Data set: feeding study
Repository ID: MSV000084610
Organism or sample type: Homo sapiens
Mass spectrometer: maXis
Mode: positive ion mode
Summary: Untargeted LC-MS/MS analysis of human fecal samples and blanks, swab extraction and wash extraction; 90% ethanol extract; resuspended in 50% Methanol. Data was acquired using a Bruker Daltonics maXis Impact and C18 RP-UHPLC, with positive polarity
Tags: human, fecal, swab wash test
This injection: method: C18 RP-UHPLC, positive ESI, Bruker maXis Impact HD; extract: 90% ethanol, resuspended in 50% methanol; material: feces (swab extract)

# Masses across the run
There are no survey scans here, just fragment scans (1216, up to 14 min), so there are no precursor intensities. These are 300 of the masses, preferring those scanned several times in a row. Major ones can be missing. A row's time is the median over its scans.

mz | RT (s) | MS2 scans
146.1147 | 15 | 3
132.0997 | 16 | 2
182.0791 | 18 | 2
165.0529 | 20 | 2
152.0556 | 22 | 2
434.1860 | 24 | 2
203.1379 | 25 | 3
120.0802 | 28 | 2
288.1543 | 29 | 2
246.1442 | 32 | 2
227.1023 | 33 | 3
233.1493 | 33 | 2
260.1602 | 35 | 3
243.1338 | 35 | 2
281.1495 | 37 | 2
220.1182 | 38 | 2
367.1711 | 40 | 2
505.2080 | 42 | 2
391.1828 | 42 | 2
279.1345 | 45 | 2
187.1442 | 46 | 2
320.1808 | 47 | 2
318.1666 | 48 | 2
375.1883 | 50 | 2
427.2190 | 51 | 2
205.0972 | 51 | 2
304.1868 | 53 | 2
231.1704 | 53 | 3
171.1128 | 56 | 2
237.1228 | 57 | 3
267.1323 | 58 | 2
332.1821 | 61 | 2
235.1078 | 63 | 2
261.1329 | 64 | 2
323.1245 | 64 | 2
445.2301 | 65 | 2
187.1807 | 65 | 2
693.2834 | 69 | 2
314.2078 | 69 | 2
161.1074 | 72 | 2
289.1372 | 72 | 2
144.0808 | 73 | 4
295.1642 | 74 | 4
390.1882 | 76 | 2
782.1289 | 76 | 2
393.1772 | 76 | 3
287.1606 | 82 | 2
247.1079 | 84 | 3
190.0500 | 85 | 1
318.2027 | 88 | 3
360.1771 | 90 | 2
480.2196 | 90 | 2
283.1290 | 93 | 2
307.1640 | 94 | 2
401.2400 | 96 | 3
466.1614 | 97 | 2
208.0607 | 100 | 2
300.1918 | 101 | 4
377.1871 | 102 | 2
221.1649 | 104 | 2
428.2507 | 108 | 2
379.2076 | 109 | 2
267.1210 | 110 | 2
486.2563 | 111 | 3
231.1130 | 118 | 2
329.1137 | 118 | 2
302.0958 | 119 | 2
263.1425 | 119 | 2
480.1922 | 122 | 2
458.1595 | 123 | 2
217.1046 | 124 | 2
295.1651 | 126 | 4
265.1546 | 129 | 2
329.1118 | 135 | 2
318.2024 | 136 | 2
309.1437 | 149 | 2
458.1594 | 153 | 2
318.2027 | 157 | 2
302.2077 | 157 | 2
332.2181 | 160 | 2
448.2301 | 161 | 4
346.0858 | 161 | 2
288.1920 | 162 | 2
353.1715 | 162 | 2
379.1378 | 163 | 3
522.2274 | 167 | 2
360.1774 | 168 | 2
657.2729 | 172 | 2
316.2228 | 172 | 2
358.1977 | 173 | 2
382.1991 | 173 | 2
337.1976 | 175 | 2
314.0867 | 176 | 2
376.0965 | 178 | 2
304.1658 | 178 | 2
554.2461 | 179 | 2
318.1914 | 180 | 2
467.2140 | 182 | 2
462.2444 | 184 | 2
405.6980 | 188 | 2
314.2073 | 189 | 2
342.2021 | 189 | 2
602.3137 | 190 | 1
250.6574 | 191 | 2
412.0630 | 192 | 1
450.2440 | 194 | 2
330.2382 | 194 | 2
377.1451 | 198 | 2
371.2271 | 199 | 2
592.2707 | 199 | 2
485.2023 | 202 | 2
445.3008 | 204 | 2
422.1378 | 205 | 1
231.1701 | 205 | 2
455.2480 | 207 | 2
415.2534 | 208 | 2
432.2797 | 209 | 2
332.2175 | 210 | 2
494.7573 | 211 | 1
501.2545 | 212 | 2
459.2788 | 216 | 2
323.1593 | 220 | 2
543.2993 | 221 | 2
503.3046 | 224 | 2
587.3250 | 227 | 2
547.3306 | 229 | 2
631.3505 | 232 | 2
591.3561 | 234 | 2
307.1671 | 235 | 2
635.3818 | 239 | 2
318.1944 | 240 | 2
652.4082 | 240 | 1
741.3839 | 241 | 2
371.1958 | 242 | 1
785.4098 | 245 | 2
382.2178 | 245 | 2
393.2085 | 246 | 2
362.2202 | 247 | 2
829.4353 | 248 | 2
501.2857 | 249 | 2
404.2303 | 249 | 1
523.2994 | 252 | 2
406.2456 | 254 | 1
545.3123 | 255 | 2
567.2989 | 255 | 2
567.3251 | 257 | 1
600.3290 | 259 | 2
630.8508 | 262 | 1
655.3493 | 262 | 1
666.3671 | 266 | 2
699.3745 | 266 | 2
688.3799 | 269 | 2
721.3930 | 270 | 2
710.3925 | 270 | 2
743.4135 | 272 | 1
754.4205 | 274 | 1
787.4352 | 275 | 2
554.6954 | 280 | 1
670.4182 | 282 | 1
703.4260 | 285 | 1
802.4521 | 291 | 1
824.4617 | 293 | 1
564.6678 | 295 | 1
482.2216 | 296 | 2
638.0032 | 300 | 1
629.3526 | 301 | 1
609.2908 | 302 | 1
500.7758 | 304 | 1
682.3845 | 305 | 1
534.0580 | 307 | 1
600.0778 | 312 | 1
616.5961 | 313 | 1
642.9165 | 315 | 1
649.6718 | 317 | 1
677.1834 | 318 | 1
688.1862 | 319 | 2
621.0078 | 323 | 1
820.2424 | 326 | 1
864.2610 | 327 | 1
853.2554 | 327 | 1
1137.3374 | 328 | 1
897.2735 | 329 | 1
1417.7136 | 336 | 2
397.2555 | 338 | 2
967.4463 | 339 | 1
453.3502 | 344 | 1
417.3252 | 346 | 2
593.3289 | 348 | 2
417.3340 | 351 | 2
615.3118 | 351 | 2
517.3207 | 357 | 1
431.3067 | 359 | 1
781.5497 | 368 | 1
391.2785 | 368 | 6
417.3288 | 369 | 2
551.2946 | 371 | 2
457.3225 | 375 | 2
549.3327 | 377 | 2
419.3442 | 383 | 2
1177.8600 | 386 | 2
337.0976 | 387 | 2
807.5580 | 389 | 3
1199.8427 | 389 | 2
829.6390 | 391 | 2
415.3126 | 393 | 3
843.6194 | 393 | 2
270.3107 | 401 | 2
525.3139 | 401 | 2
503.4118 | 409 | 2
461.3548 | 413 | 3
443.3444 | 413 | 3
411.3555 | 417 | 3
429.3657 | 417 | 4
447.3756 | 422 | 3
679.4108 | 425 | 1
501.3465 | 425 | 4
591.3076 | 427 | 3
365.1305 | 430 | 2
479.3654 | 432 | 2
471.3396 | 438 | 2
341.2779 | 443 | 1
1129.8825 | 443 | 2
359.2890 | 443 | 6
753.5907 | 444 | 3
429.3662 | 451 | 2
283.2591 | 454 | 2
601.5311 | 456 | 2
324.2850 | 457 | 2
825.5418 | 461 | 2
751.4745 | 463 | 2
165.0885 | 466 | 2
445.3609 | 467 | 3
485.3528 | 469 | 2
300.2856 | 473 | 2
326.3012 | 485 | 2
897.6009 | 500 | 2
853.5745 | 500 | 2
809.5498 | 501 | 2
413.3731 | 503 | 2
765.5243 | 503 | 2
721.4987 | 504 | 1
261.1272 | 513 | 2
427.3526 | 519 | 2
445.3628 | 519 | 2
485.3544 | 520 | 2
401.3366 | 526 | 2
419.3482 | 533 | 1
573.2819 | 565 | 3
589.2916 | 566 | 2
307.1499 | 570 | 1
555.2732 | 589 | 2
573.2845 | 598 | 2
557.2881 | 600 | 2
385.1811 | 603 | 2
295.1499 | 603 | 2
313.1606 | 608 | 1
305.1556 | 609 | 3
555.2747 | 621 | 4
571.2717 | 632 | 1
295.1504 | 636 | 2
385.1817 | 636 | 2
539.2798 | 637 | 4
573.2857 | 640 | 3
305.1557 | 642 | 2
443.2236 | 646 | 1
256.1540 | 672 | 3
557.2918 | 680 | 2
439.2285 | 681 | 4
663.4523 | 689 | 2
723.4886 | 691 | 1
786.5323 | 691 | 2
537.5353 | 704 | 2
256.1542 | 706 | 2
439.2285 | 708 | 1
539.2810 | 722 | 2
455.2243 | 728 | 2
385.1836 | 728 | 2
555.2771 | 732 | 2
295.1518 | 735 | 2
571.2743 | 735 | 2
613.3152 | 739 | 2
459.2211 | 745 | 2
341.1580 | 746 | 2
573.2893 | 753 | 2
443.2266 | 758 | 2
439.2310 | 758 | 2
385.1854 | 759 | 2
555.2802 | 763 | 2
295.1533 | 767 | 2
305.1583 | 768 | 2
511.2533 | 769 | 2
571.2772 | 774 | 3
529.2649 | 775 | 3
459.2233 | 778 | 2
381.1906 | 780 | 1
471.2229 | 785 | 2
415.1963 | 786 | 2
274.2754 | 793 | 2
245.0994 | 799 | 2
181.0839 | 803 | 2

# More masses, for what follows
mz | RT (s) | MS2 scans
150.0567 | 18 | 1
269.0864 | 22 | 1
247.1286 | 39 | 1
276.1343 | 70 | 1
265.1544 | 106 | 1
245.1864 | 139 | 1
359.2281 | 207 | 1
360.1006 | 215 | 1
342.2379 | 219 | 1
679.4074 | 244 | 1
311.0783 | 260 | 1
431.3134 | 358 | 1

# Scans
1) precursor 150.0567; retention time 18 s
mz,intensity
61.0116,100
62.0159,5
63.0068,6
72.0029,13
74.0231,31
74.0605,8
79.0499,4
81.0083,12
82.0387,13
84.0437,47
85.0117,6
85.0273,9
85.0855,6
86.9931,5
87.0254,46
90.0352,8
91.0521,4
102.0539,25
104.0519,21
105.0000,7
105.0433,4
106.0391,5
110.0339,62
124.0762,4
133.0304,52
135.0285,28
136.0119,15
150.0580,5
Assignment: [M+H]+ of C5H11NO2S: Methionine, CSCCC(N)C(=O)O. (p = 0.94).
Chance of each structure for C5H11NO2S [M+H]+:
  Methionine, CSCCC(N)C(=O)O, p=0.94
  not listed, p=0.06
Peak formulas, by exact mass:
  150.0580 C5H12NO2S+ precursor
  133.0304 C5H9O2S+ (NH3 lost)
  105.0000 C3H5O2S+ (C2H7N lost)
  104.0519 C4H10NS+ (CH2O2 lost)
  102.0539 C4H8NO2+ (CH4S lost)
  87.0254 C4H7S+ (CH5NO2 lost)
  85.0273 C4H5O2+
  85.0117 C4H5S+
  84.0437 C4H6NO+
  74.0605 C3H8NO+ (C2H4OS lost)
  74.0231 C2H4NO2+ (C3H8S lost)
  61.0116 C2H5S+ (C3H7NO2 lost)

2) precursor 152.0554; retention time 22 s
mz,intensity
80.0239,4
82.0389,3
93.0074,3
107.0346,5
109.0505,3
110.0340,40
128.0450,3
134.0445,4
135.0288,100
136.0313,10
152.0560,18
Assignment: [M+H]+, C5H5N5O, Nc1nc(=O)c2[nH]cnc2[nH]1, guanine [level 2] Ambiguous: Isoguanine (Nc1nc(=O)[nH]c2nc[nH]c12) fits too.
Peak formulas, by exact mass:
  152.0560 C5H6N5O+ precursor
  135.0288 C5H3N4O+ (NH3 lost)
  110.0340 C4H4N3O+ (CH2N2 lost)
  109.0505 C4H5N4+ (HNCO lost)

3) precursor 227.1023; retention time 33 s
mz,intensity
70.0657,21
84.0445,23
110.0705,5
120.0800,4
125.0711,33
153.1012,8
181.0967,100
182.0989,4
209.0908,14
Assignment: [M+H]+ of C10H14N2O4; a weak lead is Cyclo(Pro-Glu), O=C(O)CCC1NC(=O)C2CCCN2C1=O or something close to it. (p = 0.54). Likely class: Carboxylic acids and derivatives.
Peak formulas, by exact mass:
  209.0908 C10H13N2O3+ (H2O lost)
  181.0967 C9H13N2O2+ (CH2O2 lost)
  153.1012 C8H13N2O+ (C2H2O3 lost)
  125.0711 C6H9N2O+ (C4H6O3 lost)
  120.0800 C8H10N+ (C2H5NO4 lost)
  84.0445 C4H6NO+ (C6H9NO3 lost)
  70.0657 C4H8N+ (C6H7NO4 lost)

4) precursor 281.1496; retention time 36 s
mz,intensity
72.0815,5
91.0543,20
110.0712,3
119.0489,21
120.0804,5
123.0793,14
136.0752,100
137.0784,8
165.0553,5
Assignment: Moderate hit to Tyrosyl-Valine, CC(C)C(NC(=O)C(N)Cc1ccc(O)cc1)C(=O)O; C14H20N2O4 as [M+H]+. The formula is firmer than the structure.
Peak formulas, by exact mass:
  165.0553 C9H9O3+ (C5H12N2O lost)
  136.0752 C8H10NO+ (C6H11NO3 lost)
  123.0793 C8H11O+ (C6H10N2O3 lost)
  119.0489 C8H7O+ (C6H14N2O3 lost)
  91.0543 C7H7+ (C7H14N2O4 lost)
  72.0815 C4H10N+

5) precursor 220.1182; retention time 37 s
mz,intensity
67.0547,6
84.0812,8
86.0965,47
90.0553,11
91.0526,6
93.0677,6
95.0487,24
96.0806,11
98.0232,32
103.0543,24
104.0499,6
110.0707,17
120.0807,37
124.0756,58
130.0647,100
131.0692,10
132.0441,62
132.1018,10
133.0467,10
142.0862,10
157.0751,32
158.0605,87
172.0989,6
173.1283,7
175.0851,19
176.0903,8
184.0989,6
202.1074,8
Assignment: Likely pantothenic acid, CC(C)(CO)C(O)C(=O)NCCC(=O)O (C9H17NO5, [M+H]+). (p = 0.77).
Chance of each structure for C9H17NO5 [M+H]+:
  pantothenic acid, CC(C)(CO)C(O)C(=O)NCCC(=O)O, p=0.77
  3-[(3,5-dihydroxy-3-methylpentanoyl)amino]propanoic acid, CC(O)(CCO)CC(=O)NCCC(=O)O, p=0.03
  not listed, p=0.20
Peak formulas, by exact mass:
  202.1074 C9H16NO4+ (H2O lost)
  142.0862 C7H12NO2+ (C2H6O3 lost)
  132.1018 C6H14NO2+ (C3H4O3 lost)
  132.0441 C8H6NO+
  130.0647 C9H8N+
  124.0756 C7H10NO+
  120.0807 C8H10N+
  104.0499 C7H6N+
  103.0543 C8H7+
  98.0232 C4H4NO2+
  96.0806 C6H10N+ (C3H8O5 lost)
  95.0487 C6H7O+
  90.0553 C3H8NO2+ (C6H10O3 lost)
  86.0965 C5H12N+ (C4H6O5 lost)
  84.0812 C5H10N+ (C4H8O5 lost)
  67.0547 C5H7+ (C4H11NO5 lost)

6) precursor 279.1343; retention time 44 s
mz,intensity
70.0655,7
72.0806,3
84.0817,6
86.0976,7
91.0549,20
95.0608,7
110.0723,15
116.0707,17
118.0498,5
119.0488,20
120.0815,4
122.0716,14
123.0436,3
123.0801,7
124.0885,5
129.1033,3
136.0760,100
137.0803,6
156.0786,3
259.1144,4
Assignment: [M+H]+ of C14H18N2O4; a weak lead is tyrosyl-proline, NC(Cc1ccc(O)cc1)C(=O)N1CCCC1C(=O)O or something close to it. (p = 0.57). Likely class: Carboxylic acids and derivatives.
Peak formulas, by exact mass:
  136.0760 C8H10NO+ (C6H9NO3 lost)
  123.0801 C8H11O+ (C6H8N2O3 lost)
  120.0815 C8H10N+ (C6H9NO4 lost)
  119.0488 C8H7O+ (C6H12N2O3 lost)
  118.0498 C4H8NO3+ (C10H11NO lost)
  116.0707 C5H10NO2+ (C9H9NO2 lost)
  95.0608 C5H7N2+ (C9H12O4 lost)
  91.0549 C7H7+ (C7H12N2O4 lost)
  86.0976 C5H12N+ (C9H7NO4 lost)
  84.0817 C5H10N+ (C9H9NO4 lost)
  70.0655 C4H8N+

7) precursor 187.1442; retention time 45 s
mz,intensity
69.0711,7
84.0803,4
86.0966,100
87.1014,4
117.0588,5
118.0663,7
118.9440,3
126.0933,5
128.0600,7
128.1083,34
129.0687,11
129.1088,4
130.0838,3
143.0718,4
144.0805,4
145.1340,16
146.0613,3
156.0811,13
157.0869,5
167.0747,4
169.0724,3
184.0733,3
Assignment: [M+H]+ of C9H18N2O2: N-(5-acetamidopentyl)acetamide, CC(=O)NCCCCCNC(C)=O. (p = 0.93). Likely class: Carboxylic acids and derivatives. This scan alone may not settle the call.
Chance of each structure for C9H18N2O2 [M+H]+:
  N-(5-acetamidopentyl)acetamide, CC(=O)NCCCCCNC(C)=O, p=0.93
  not listed, p=0.07
Peak formulas, by exact mass:
  145.1340 C7H17N2O+ (C2H2O lost)
  86.0966 C5H12N+ (C4H7NO2 lost)
  69.0711 C5H9+ (C4H10N2O2 lost)

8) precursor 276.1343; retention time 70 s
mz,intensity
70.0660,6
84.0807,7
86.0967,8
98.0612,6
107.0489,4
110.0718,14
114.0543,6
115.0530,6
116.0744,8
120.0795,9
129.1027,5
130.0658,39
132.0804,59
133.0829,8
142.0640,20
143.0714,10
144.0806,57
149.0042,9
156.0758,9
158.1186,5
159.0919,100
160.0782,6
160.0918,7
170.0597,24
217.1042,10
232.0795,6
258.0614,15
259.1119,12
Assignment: [M+H]+ of C14H17N3O3; a weak lead is tryptophylalanine, CC(NC(=O)C(N)Cc1c[nH]c2ccccc12)C(=O)O or something close to it. (p = 0.65).
Peak formulas, by exact mass:
  170.0597 C11H8NO+ (C3H10N2O2 lost)
  159.0919 C10H11N2+ (C4H7NO3 lost)
  156.0758 C6H10N3O2+ (C8H8O lost)
  144.0806 C10H10N+ (C4H8N2O3 lost)
  143.0714 C7H11O3+ (C7H7N3 lost)
  142.0640 C10H8N+ (C4H10N2O3 lost)
  132.0804 C9H10N+ (C5H8N2O3 lost)
  130.0658 C9H8N+ (C5H10N2O3 lost)
  129.1027 C6H13N2O+ (C8H5NO2 lost)
  120.0795 C8H10N+ (C6H8N2O3 lost)
  115.0530 C9H7+ (C5H11N3O3 lost)
  114.0543 C5H8NO2+ (C9H10N2O lost)
  110.0718 C5H8N3+ (C9H10O3 lost)
  107.0489 C7H7O+ (C7H11N3O2 lost)
  98.0612 C5H8NO+ (C9H10N2O2 lost)
  86.0967 C5H12N+ (C9H6N2O3 lost)
  84.0807 C5H10N+ (C9H8N2O3 lost)
  70.0660 C4H8N+

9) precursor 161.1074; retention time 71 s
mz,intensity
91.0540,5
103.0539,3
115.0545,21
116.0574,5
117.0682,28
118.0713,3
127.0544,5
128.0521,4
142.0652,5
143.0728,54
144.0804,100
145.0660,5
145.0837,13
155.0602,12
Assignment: Likely Tryptamine, NCCc1c[nH]c2ccccc12 (C10H12N2, [M+H]+). (p = 0.83).
Chance of each structure for C10H12N2 [M+H]+:
  Tryptamine, NCCc1c[nH]c2ccccc12, p=0.83
  not listed, p=0.17
Peak formulas, by exact mass:
  144.0804 C10H10N+ (NH3 lost)
  115.0545 C9H7+ (CH6N2 lost)
  91.0540 C7H7+ (C3H6N2 lost)

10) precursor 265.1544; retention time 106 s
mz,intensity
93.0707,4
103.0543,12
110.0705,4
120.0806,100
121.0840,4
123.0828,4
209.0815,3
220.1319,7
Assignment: [M+H]+ of C14H20N2O3; a weak lead is Phenylalanylvaline, CC(C)C(NC(=O)C(N)Cc1ccccc1)C(=O)O or something close to it. (p = 0.64).
Peak formulas, by exact mass:
  220.1319 C13H18NO2+ (CH3NO lost)
  120.0806 C8H10N+ (C6H11NO3 lost)
  103.0543 C8H7+ (C6H14N2O3 lost)

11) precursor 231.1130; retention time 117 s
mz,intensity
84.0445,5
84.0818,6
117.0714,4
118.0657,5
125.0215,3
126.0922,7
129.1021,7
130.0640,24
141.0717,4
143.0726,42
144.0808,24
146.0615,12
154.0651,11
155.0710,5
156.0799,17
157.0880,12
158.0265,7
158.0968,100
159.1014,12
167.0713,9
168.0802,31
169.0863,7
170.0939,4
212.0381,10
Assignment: Tentative: Tetrahydroharman-3-carboxylic acid (C13H14N2O2, [M+H]+), CC1NC(C(=O)O)Cc2c1[nH]c1ccccc21, or a close isomer. Belongs to Alkaloids and derivatives / Harmala alkaloids.
Peak formulas, by exact mass:
  168.0802 C12H10N+ (CH5NO2 lost)
  158.0968 C11H12N+ (C2H3NO2 lost)
  156.0799 C11H10N+ (C2H5NO2 lost)
  154.0651 C11H8N+ (C2H7NO2 lost)
  144.0808 C10H10N+ (C3H5NO2 lost)
  130.0640 C9H8N+ (C4H7NO2 lost)
  118.0657 C8H8N+ (C5H7NO2 lost)

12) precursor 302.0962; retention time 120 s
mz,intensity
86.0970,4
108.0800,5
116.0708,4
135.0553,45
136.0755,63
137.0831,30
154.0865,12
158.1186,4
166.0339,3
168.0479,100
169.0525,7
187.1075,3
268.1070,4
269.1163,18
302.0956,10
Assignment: [M+H]+ of C15H15N3O2S; best candidate, uncertain: Cc1c[nH]c(CSc2nc3ccc(O)cc3[nH]2)c(C)c1=O. (p = 0.56). Likely class: Benzimidazoles.
Chance of each structure for C15H15N3O2S [M+H]+:
  Cc1c[nH]c(CSc2nc3ccc(O)cc3[nH]2)c(C)c1=O, p=0.56
  COc1ccnc(CSc2nc3c(O)cccc3[nH]2)c1C (in silico), p=0.04
  not listed, p=0.40
Peak formulas, by exact mass:
  302.0956 C15H16N3O2S+ precursor
  168.0479 C8H10NOS+ (C7H6N2O lost)
  154.0865 C8H12NO2+ (C7H4N2S lost)
  136.0755 C8H10NO+ (C7H6N2OS lost)
  135.0553 C7H7N2O+ (C8H9NOS lost)
  108.0800 C7H10N+ (C8H6N2O2S lost)

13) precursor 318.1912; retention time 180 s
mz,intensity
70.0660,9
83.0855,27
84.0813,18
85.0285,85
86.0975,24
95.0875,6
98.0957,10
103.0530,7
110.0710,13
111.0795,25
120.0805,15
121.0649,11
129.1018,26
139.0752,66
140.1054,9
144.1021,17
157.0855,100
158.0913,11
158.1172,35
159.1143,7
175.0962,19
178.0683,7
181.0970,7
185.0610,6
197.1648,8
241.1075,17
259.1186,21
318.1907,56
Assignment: acylcarnitine; CAR 8:1;O2; C15H27NO6; [M+H]+. The places of the oxygens and of any double bond are not determined.
Peak formulas, by exact mass:
  318.1907 C15H28NO6+ precursor
  259.1186 C12H19O6+ (C3H9N lost)
  241.1075 C12H17O5+
  175.0962 C8H15O4+ (C7H13NO2 lost)
  158.1172 C8H16NO2+ (C7H12O4 lost)
  157.0855 C8H13O3+ (C7H15NO3 lost)
  144.1021 C7H14NO2+ (C8H14O4 lost)
  139.0752 C8H11O2+ (C7H17NO4 lost)
  121.0649 C8H9O+
  120.0805 C8H10N+
  111.0795 C7H11O+
  103.0530 C8H7+
  98.0957 C6H12N+
  86.0975 C5H12N+
  85.0285 C4H5O2+
  84.0813 C5H10N+
  83.0855 C6H11+
  70.0660 C4H8N+

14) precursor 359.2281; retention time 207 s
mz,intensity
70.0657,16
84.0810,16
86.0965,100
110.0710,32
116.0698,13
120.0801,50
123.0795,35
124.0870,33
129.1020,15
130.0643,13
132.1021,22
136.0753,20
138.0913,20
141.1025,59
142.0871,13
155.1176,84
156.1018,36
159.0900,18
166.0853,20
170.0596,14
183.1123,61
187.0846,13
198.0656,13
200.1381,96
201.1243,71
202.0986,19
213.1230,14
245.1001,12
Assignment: [M+H]+ of C16H30N4O5; a weak lead is Asn-Ile-Leu, CCC(C)C(NC(=O)C(N)CC(N)=O)C(=O)NC(CC(C)C)C(=O)O or something close to it. (p = 0.52).
Peak formulas, by exact mass:
  213.1230 C10H17N2O3+ (C6H14N2O2 lost)
  201.1243 C9H17N2O3+ (C7H14N2O2 lost)
  200.1381 C9H18N3O2+ (C7H13NO3 lost)
  183.1123 C9H15N2O2+ (C7H16N2O3 lost)
  170.0596 C11H8NO+
  166.0853 C9H12NO2+ (C7H19N3O3 lost)
  156.1018 C8H14NO2+
  155.1176 C8H15N2O+
  142.0871 C7H12NO2+
  141.1025 C7H13N2O+
  138.0913 C8H12NO+
  136.0753 C8H10NO+
  132.1021 C6H14NO2+
  130.0643 C9H8N+
  129.1020 C6H13N2O+
  124.0870 C6H10N3+
  123.0795 C8H11O+
  120.0801 C8H10N+
  116.0698 C5H10NO2+
  110.0710 C5H8N3+
  86.0965 C5H12N+
  84.0810 C5H10N+
  70.0657 C4H8N+

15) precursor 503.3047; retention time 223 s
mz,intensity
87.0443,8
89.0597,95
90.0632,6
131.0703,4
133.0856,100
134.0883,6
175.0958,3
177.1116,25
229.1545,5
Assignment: undecaethylene glycol, C22H46O12, [M+H]+, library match (level 2). SMILES OCCOCCOCCOCCOCCOCCOCCOCCOCCOCCOCCO.
Peak formulas, by exact mass:
  177.1116 C8H17O4+ from *CCOCCOCCOCCO
  175.0958 C8H15O4+
  133.0856 C6H13O3+ from *CCOCCOCCO
  131.0703 C6H11O3+
  89.0597 C4H9O2+ from *CCOCCO
  87.0443 C4H7O2+

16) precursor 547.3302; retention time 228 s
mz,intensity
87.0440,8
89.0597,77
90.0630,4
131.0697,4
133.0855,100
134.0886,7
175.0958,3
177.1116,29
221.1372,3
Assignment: Likely dodecaethylene glycol, OCCOCCOCCOCCOCCOCCOCCOCCOCCOCCOCCOCCO (C24H50O13, [M+H]+). (p = 0.83).
Chance of each structure for C24H50O13 [M+H]+:
  dodecaethylene glycol, OCCOCCOCCOCCOCCOCCOCCOCCOCCOCCOCCOCCO, p=0.83
  not listed, p=0.17
Peak formulas, by exact mass:
  177.1116 C8H17O4+ from *CCOCCOCCOCCO
  133.0855 C6H13O3+ from *CCOCCOCCO
  131.0697 C6H11O3+
  89.0597 C4H9O2+ from *CCOCCO
  87.0440 C4H7O2+

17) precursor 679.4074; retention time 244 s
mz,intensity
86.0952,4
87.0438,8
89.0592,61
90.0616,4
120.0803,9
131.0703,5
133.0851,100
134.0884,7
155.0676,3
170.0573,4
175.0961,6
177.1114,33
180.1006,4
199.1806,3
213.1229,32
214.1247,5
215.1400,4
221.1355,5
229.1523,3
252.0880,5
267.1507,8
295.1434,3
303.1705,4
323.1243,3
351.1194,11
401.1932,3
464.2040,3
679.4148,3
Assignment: [M+H]+ of C30H62O16; best candidate, uncertain: HO-PEG15-OH, OCCOCCOCCOCCOCCOCCOCCOCCOCCOCCOCCOCCOCCOCCOCCO. (p = 0.67).
Chance of each structure for C30H62O16 [M+H]+:
  HO-PEG15-OH, OCCOCCOCCOCCOCCOCCOCCOCCOCCOCCOCCOCCOCCOCCOCCO, p=0.67
  not listed, p=0.33
Peak formulas, by exact mass:
  679.4148 C30H63O16+ precursor
  177.1114 C8H17O4+
  175.0961 C8H15O4+
  133.0851 C6H13O3+
  131.0703 C6H11O3+
  89.0592 C4H9O2+
  87.0438 C4H7O2+

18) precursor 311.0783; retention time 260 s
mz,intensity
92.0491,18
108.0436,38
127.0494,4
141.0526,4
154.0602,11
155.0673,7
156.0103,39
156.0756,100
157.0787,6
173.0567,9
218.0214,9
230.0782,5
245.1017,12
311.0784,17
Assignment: Level 2: Sulfadimethoxine | C12H14N4O4S | [M+H]+ | Nc1ccc(S(=O)(=O)Nc2cc(OC)nc(OC)n2)cc1 Alternative with the same formula: Sulfadoxine (COc1ncnc(NS(=O)(=O)c2ccc(N)cc2)c1OC). Compound class: Benzenoids > Benzene and substituted derivatives.
Peak formulas, by exact mass:
  311.0784 C12H15N4O4S+ precursor
  245.1017 C12H13N4O2+ (H2O2S lost)
  218.0214 C6H8N3O4S+ (C6H7N lost)
  173.0567 C6H9N2O4+ (C6H6N2S lost)
  156.0756 C6H10N3O2+ (C6H5NO2S lost)
  156.0103 C6H6NO2S+ (C6H9N3O2 lost)
  154.0602 C6H8N3O2+ (C6H7NO2S lost)
  127.0494 C5H7N2O2+ (C7H8N2O2S lost)
  108.0436 C6H6NO+
  92.0491 C6H6N+

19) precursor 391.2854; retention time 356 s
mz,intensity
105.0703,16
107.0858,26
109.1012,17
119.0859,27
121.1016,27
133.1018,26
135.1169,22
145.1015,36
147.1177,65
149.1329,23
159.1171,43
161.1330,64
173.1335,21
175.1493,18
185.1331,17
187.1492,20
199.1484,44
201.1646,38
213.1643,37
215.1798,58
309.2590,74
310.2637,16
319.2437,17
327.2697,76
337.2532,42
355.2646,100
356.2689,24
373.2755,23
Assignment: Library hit: 12-Ketolithocholic acid; C24H38O4; [M+H]+; CC(CCC(=O)O)C1CCC2C3CCC4CC(O)CCC4(C)C3CC(=O)C12C.
Peak formulas, by exact mass:
  373.2755 C24H37O3+ (H2O lost)
  355.2646 C24H35O2+ (2 H2O lost)
  337.2532 C24H33O+ (3 H2O lost)
  327.2697 C23H35O+ (CH2O2 + H2O lost)
  319.2437 C24H31+
  309.2590 C23H33+
  215.1798 C16H23+ (C8H16O4 lost)
  213.1643 C16H21+ (C8H18O4 lost)
  201.1646 C15H21+ (C9H18O4 lost)
  199.1484 C15H19+ (C9H20O4 lost)
  187.1492 C14H19+
  185.1331 C14H17+
  175.1493 C13H19+
  173.1335 C13H17+
  161.1330 C12H17+
  159.1171 C12H15+
  149.1329 C11H17+
  147.1177 C11H15+
  145.1015 C11H13+
  135.1169 C10H15+
  133.1018 C10H13+
  121.1016 C9H13+
  119.0859 C9H11+
  109.1012 C8H13+
  107.0858 C8H11+
  105.0703 C8H9+

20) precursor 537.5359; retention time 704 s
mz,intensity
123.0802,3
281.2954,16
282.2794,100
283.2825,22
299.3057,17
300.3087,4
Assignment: [M+H]+ of C34H68N2O2; a weak lead is N-[2-(hexadecanoylamino)ethyl]hexadecanamide, CCCCCCCCCCCCCCCC(=O)NCCNC(=O)CCCCCCCCCCCCCCC or something close to it. (p = 0.68). Likely class: Fatty Acyls.
Peak formulas, by exact mass:
  299.3057 C18H39N2O+
  282.2794 C18H36NO+
  281.2954 C18H37N2+

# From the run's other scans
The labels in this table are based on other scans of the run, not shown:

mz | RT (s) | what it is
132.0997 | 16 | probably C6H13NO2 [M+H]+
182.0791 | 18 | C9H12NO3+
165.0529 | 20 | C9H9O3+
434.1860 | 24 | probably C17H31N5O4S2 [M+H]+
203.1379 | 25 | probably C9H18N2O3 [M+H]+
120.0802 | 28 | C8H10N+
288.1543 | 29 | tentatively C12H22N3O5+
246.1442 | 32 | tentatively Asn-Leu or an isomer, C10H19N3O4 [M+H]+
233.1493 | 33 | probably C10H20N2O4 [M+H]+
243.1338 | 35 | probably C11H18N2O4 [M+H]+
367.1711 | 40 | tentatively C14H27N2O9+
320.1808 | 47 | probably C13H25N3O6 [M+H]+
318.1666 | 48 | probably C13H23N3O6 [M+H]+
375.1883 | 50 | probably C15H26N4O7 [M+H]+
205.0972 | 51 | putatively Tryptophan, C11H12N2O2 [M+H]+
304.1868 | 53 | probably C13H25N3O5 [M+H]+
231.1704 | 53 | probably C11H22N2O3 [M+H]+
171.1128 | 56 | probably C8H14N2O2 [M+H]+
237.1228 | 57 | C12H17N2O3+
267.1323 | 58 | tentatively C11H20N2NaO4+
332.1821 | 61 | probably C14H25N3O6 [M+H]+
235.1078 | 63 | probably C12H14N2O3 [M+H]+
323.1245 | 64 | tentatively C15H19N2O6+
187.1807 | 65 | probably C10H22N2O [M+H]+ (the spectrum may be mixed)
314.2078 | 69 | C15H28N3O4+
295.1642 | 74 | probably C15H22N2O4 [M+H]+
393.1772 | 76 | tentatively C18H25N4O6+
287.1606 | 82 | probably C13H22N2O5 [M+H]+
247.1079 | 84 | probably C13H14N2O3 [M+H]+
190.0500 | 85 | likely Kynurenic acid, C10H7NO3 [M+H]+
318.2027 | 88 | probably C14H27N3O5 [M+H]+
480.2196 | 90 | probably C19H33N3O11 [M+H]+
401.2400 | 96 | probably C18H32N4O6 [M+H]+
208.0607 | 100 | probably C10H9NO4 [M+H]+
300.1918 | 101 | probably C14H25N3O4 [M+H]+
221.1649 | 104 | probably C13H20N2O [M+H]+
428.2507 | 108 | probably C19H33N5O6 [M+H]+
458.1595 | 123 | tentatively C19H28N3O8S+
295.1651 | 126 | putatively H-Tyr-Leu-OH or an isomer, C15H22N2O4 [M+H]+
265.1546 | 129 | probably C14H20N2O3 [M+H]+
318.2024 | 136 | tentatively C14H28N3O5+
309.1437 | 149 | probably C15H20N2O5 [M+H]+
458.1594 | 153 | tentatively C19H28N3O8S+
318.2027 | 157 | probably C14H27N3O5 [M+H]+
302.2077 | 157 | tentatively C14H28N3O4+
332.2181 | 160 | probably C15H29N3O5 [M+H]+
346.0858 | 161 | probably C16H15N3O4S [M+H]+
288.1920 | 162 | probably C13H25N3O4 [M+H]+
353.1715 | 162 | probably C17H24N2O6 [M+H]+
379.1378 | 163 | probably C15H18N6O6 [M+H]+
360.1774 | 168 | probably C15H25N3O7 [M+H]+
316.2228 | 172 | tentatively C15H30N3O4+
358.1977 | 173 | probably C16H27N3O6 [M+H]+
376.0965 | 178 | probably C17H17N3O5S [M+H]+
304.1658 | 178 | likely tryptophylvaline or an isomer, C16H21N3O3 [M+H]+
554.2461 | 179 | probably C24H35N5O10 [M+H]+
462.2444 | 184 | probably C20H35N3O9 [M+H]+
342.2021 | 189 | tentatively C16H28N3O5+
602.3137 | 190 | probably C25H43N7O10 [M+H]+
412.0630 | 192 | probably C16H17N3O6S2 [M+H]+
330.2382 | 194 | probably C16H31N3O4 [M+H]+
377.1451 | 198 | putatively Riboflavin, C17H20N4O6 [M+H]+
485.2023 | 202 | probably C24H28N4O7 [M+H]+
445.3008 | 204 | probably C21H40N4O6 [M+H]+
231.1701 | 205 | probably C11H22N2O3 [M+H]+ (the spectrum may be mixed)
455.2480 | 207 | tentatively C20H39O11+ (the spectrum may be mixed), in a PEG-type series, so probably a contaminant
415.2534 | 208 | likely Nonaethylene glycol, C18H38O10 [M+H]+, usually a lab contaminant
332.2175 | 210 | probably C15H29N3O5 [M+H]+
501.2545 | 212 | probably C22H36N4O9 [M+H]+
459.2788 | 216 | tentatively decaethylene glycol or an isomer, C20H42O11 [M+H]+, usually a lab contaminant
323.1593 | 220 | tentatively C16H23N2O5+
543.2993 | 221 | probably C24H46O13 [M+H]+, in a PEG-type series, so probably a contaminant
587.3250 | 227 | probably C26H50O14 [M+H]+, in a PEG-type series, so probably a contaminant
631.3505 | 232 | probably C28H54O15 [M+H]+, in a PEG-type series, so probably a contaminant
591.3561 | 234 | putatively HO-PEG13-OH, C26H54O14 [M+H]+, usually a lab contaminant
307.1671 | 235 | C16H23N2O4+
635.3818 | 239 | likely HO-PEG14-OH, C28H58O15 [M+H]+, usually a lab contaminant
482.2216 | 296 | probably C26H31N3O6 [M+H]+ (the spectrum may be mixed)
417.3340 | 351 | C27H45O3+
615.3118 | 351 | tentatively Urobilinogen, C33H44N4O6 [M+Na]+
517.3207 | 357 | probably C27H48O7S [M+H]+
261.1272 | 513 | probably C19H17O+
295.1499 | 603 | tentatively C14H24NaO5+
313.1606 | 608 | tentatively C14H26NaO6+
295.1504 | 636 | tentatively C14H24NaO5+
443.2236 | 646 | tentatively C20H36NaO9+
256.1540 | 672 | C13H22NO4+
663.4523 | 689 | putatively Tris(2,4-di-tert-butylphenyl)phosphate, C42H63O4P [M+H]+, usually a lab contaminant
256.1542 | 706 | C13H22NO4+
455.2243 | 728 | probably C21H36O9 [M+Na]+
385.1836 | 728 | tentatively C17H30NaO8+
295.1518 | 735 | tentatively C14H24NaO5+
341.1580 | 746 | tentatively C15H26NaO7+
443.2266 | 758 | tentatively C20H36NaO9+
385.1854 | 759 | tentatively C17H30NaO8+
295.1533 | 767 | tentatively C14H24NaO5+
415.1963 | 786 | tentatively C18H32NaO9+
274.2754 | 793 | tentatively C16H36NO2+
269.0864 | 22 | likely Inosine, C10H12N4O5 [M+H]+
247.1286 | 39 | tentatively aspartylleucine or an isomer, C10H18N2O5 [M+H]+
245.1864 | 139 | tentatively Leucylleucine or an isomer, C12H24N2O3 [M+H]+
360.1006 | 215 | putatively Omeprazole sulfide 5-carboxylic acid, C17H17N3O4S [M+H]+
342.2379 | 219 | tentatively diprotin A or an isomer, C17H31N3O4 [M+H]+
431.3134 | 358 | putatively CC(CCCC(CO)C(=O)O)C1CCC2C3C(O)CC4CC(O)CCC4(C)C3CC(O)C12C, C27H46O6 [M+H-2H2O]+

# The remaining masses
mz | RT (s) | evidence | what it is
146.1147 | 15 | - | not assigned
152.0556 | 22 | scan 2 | putatively guanine or an isomer, C5H5N5O [M+H]+
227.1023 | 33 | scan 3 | tentatively Cyclo(Pro-Glu) or an isomer, C10H14N2O4 [M+H]+
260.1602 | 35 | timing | probably [M+NH4]+ of the molecule that gives 243.1338 (C11H18N2O4)
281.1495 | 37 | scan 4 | tentatively Tyrosyl-Valine or an isomer, C14H20N2O4 [M+H]+
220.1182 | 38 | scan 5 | likely pantothenic acid, C9H17NO5 [M+H]+
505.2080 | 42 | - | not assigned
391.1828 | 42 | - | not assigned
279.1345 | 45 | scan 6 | tentatively tyrosyl-proline or an isomer, C14H18N2O4 [M+H]+
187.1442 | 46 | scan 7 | likely N-(5-acetamidopentyl)acetamide, C9H18N2O2 [M+H]+
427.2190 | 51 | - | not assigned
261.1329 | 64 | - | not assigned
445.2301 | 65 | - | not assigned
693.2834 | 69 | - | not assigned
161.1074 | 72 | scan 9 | likely Tryptamine, C10H12N2 [M+H]+
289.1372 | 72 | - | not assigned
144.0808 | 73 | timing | probably [M+H-NH3]+ of the molecule that gives 161.1074 (likely Tryptamine)
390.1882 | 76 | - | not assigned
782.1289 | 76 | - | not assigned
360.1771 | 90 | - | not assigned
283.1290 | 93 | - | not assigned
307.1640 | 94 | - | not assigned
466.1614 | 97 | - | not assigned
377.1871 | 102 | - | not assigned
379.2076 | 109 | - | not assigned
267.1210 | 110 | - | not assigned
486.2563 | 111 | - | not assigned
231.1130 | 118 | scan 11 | tentatively Tetrahydroharman-3-carboxylic acid or an isomer, C13H14N2O2 [M+H]+
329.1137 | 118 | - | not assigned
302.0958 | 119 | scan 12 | tentatively Cc1c[nH]c(CSc2nc3ccc(O)cc3[nH]2)c(C)c1=O, C15H15N3O2S [M+H]+
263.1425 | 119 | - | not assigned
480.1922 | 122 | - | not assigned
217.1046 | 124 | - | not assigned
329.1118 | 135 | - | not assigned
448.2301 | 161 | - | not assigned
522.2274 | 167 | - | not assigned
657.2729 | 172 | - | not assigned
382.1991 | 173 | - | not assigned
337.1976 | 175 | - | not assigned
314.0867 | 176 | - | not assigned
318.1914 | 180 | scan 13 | CAR 8:1;O2, C15H27NO6 [M+H]+
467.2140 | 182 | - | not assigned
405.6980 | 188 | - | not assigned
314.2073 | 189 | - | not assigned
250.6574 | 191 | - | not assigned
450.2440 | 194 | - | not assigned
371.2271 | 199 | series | likely a PEG-type polymer or detergent, in a series 44.026 Da apart in neutral mass
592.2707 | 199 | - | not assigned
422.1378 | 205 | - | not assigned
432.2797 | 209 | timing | probably [M+NH4]+ of the molecule that gives 415.2534 (likely Nonaethylene glycol), usually a lab contaminant
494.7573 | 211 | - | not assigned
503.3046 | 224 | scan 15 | putatively undecaethylene glycol, C22H46O12 [M+H]+, usually a lab contaminant
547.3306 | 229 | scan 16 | likely dodecaethylene glycol, C24H50O13 [M+H]+, usually a lab contaminant
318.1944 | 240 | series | likely a PEG-type polymer or detergent, in a series 44.026 Da apart in neutral mass
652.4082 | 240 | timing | probably [M+NH4]+ of the molecule that gives 635.3818 (likely HO-PEG14-OH), usually a lab contaminant
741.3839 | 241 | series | likely a PEG-type polymer or detergent, in a series 44.026 Da apart in neutral mass
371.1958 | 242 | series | likely a PEG-type polymer or detergent, in a series 44.026 Da apart in neutral mass
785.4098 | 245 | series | likely a PEG-type polymer or detergent, in a series 44.026 Da apart in neutral mass
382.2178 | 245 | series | likely a PEG-type polymer or detergent, in a series 44.026 Da apart in neutral mass
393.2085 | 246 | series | likely a PEG-type polymer or detergent, in a series 44.026 Da apart in neutral mass
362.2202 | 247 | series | likely a PEG-type polymer or detergent, in a series 44.026 Da apart in neutral mass
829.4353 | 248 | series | likely a PEG-type polymer or detergent, in a series 44.026 Da apart in neutral mass
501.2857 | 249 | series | likely a PEG-type polymer or detergent, in a series 44.026 Da apart in neutral mass
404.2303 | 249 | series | likely a PEG-type polymer or detergent, in a series 44.026 Da apart in neutral mass
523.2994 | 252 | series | likely a PEG-type polymer or detergent, in a series 44.026 Da apart in neutral mass
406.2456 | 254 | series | likely a PEG-type polymer or detergent, in a series 44.026 Da apart in neutral mass
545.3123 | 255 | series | likely a PEG-type polymer or detergent, in a series 44.026 Da apart in neutral mass
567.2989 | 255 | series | likely a PEG-type polymer or detergent, in a series 44.026 Da apart in neutral mass
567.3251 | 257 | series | likely a PEG-type polymer or detergent, in a series 44.026 Da apart in neutral mass
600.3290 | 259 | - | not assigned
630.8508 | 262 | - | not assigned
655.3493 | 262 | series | likely a PEG-type polymer or detergent, in a series 44.026 Da apart in neutral mass
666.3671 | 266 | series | likely a PEG-type polymer or detergent, in a series 44.026 Da apart in neutral mass
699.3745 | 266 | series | likely a PEG-type polymer or detergent, in a series 44.026 Da apart in neutral mass
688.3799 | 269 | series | likely a PEG-type polymer or detergent, in a series 44.026 Da apart in neutral mass
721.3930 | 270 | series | likely a PEG-type polymer or detergent, in a series 44.026 Da apart in neutral mass
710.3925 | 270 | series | likely a PEG-type polymer or detergent, in a series 44.026 Da apart in neutral mass
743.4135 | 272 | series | likely a PEG-type polymer or detergent, in a series 44.026 Da apart in neutral mass
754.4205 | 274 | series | likely a PEG-type polymer or detergent, in a series 44.026 Da apart in neutral mass
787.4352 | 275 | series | likely a PEG-type polymer or detergent, in a series 44.026 Da apart in neutral mass
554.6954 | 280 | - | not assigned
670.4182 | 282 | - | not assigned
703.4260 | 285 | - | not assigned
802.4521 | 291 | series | likely a PEG-type polymer or detergent, in a series 44.026 Da apart in neutral mass
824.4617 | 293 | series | likely a PEG-type polymer or detergent, in a series 44.026 Da apart in neutral mass
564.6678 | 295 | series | likely a PEG-type polymer or detergent, in a series 44.026 Da apart in neutral mass
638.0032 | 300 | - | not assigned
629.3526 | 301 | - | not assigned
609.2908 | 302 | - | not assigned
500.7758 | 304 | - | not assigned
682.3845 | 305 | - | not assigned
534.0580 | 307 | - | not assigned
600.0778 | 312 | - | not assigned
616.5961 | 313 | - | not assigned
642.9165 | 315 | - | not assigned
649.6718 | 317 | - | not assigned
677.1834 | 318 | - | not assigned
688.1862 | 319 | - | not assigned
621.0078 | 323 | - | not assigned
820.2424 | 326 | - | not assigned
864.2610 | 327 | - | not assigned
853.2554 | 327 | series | likely a PEG-type polymer or detergent, in a series 44.026 Da apart in neutral mass
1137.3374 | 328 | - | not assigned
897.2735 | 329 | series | likely a PEG-type polymer or detergent, in a series 44.026 Da apart in neutral mass
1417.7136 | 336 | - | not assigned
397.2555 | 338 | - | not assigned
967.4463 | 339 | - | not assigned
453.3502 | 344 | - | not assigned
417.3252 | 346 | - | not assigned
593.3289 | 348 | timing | probably [M+H]+ of the molecule that gives 615.3118 (tentatively Urobilinogen)
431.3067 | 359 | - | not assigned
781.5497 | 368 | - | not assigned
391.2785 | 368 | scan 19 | putatively 12-Ketolithocholic acid, C24H38O4 [M+H]+
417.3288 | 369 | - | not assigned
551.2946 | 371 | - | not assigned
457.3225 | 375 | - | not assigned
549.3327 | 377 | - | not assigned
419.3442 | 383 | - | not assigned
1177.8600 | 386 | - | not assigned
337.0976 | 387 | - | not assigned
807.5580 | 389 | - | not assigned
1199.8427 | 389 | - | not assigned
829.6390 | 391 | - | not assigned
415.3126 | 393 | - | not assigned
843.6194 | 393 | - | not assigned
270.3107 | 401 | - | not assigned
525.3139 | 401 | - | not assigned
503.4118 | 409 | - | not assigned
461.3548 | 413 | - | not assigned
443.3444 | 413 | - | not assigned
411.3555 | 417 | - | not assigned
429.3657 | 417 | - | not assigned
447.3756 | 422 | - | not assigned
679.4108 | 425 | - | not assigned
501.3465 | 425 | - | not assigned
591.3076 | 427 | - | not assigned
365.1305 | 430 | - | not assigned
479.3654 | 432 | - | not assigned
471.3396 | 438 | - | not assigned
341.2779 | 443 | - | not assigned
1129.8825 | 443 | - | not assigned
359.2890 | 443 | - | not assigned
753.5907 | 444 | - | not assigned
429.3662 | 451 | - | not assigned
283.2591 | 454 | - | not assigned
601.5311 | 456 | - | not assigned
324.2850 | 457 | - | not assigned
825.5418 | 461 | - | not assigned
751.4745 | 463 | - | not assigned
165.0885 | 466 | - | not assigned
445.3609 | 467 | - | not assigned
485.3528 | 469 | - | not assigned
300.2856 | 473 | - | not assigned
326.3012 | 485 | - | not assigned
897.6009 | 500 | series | likely a PEG-type polymer or detergent, in a series 44.026 Da apart in neutral mass
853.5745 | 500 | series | likely a PEG-type polymer or detergent, in a series 44.026 Da apart in neutral mass
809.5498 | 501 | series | likely a PEG-type polymer or detergent, in a series 44.026 Da apart in neutral mass
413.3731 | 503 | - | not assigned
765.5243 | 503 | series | likely a PEG-type polymer or detergent, in a series 44.026 Da apart in neutral mass
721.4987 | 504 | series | likely a PEG-type polymer or detergent, in a series 44.026 Da apart in neutral mass
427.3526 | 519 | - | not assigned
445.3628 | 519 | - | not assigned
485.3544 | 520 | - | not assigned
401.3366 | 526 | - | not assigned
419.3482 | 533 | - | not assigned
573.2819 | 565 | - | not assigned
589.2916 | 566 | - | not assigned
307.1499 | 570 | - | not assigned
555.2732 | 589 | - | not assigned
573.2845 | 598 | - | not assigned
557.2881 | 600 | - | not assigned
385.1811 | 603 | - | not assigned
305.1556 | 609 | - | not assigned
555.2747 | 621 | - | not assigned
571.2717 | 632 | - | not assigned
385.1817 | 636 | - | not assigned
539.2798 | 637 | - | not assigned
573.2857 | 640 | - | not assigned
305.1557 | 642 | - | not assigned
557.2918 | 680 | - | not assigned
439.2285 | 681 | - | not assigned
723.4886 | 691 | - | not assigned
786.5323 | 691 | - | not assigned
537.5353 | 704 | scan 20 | tentatively N-[2-(hexadecanoylamino)ethyl]hexadecanamide or an isomer, C34H68N2O2 [M+H]+, usually a lab contaminant
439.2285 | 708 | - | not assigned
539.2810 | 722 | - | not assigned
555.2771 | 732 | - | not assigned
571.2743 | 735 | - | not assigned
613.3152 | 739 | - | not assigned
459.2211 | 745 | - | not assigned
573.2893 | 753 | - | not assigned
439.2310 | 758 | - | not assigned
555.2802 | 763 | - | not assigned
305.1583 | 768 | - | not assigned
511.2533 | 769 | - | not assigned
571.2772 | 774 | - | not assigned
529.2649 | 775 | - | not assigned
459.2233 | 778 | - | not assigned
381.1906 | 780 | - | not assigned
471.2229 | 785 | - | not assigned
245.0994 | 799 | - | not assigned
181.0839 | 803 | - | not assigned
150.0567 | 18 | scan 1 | Methionine, C5H11NO2S [M+H]+
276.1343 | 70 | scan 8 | tentatively tryptophylalanine or an isomer, C14H17N3O3 [M+H]+
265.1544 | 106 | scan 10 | tentatively Phenylalanylvaline or an isomer, C14H20N2O3 [M+H]+
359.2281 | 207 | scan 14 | tentatively Asn-Ile-Leu or an isomer, C16H30N4O5 [M+H]+
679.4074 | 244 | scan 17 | tentatively HO-PEG15-OH, C30H62O16 [M+H]+, usually a lab contaminant
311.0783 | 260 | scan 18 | putatively Sulfadimethoxine or an isomer, C12H14N4O4S [M+H]+, often an added standard

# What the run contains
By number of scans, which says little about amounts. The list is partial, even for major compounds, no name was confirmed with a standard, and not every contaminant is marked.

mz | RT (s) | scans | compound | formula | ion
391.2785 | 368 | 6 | putatively 12-Ketolithocholic acid | C24H38O4 | [M+H]+
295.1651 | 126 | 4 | putatively H-Tyr-Leu-OH or an isomer | C15H22N2O4 | [M+H]+
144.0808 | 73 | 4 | likely Tryptamine | C10H12N2 | probably [M+H-NH3]+
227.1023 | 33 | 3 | tentatively Cyclo(Pro-Glu) or an isomer | C10H14N2O4 | [M+H]+
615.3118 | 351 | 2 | tentatively Urobilinogen | C33H44N4O6 | [M+Na]+
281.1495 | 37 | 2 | tentatively Tyrosyl-Valine or an isomer | C14H20N2O4 | [M+H]+
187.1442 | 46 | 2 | likely N-(5-acetamidopentyl)acetamide | C9H18N2O2 | [M+H]+
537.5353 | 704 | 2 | tentatively N-[2-(hexadecanoylamino)ethyl]hexadecanamide or an isomer, usually a lab contaminant | C34H68N2O2 | [M+H]+
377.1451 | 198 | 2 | putatively Riboflavin | C17H20N4O6 | [M+H]+
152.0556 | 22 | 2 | putatively guanine or an isomer | C5H5N5O | [M+H]+
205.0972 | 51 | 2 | putatively Tryptophan | C11H12N2O2 | [M+H]+
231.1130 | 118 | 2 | tentatively Tetrahydroharman-3-carboxylic acid or an isomer | C13H14N2O2 | [M+H]+
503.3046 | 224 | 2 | putatively undecaethylene glycol, usually a lab contaminant | C22H46O12 | [M+H]+
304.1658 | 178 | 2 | likely tryptophylvaline or an isomer | C16H21N3O3 | [M+H]+
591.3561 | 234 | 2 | putatively HO-PEG13-OH, usually a lab contaminant | C26H54O14 | [M+H]+
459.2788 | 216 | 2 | tentatively decaethylene glycol or an isomer, usually a lab contaminant | C20H42O11 | [M+H]+
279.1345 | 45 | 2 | tentatively tyrosyl-proline or an isomer | C14H18N2O4 | [M+H]+
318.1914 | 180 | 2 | CAR 8:1;O2 | C15H27NO6 | [M+H]+
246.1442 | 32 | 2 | tentatively Asn-Leu or an isomer | C10H19N3O4 | [M+H]+
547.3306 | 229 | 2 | likely dodecaethylene glycol, usually a lab contaminant | C24H50O13 | [M+H]+
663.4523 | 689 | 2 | putatively Tris(2,4-di-tert-butylphenyl)phosphate, usually a lab contaminant | C42H63O4P | [M+H]+
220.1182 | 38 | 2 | likely pantothenic acid | C9H17NO5 | [M+H]+
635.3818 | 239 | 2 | likely HO-PEG14-OH, usually a lab contaminant | C28H58O15 | [M+H]+
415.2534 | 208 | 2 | likely Nonaethylene glycol, usually a lab contaminant | C18H38O10 | [M+H]+
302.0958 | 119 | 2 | tentatively Cc1c[nH]c(CSc2nc3ccc(O)cc3[nH]2)c(C)c1=O | C15H15N3O2S | [M+H]+
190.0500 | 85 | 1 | likely Kynurenic acid | C10H7NO3 | [M+H]+
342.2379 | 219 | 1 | tentatively diprotin A or an isomer | C17H31N3O4 | [M+H]+
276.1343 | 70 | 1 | tentatively tryptophylalanine or an isomer | C14H17N3O3 | [M+H]+
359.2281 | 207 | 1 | tentatively Asn-Ile-Leu or an isomer | C16H30N4O5 | [M+H]+
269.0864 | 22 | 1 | likely Inosine | C10H12N4O5 | [M+H]+
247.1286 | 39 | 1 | tentatively aspartylleucine or an isomer | C10H18N2O5 | [M+H]+
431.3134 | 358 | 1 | putatively CC(CCCC(CO)C(=O)O)C1CCC2C3C(O)CC4CC(O)CCC4(C)C3CC(O)C12C | C27H46O6 | [M+H-2H2O]+
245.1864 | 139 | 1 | tentatively Leucylleucine or an isomer | C12H24N2O3 | [M+H]+
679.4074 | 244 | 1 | tentatively HO-PEG15-OH, usually a lab contaminant | C30H62O16 | [M+H]+
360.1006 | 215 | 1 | putatively Omeprazole sulfide 5-carboxylic acid | C17H17N3O4S | [M+H]+
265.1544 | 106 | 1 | tentatively Phenylalanylvaline or an isomer | C14H20N2O3 | [M+H]+
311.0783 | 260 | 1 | putatively Sulfadimethoxine or an isomer, often an added standard | C12H14N4O4S | [M+H]+
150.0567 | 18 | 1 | Methionine | C5H11NO2S | [M+H]+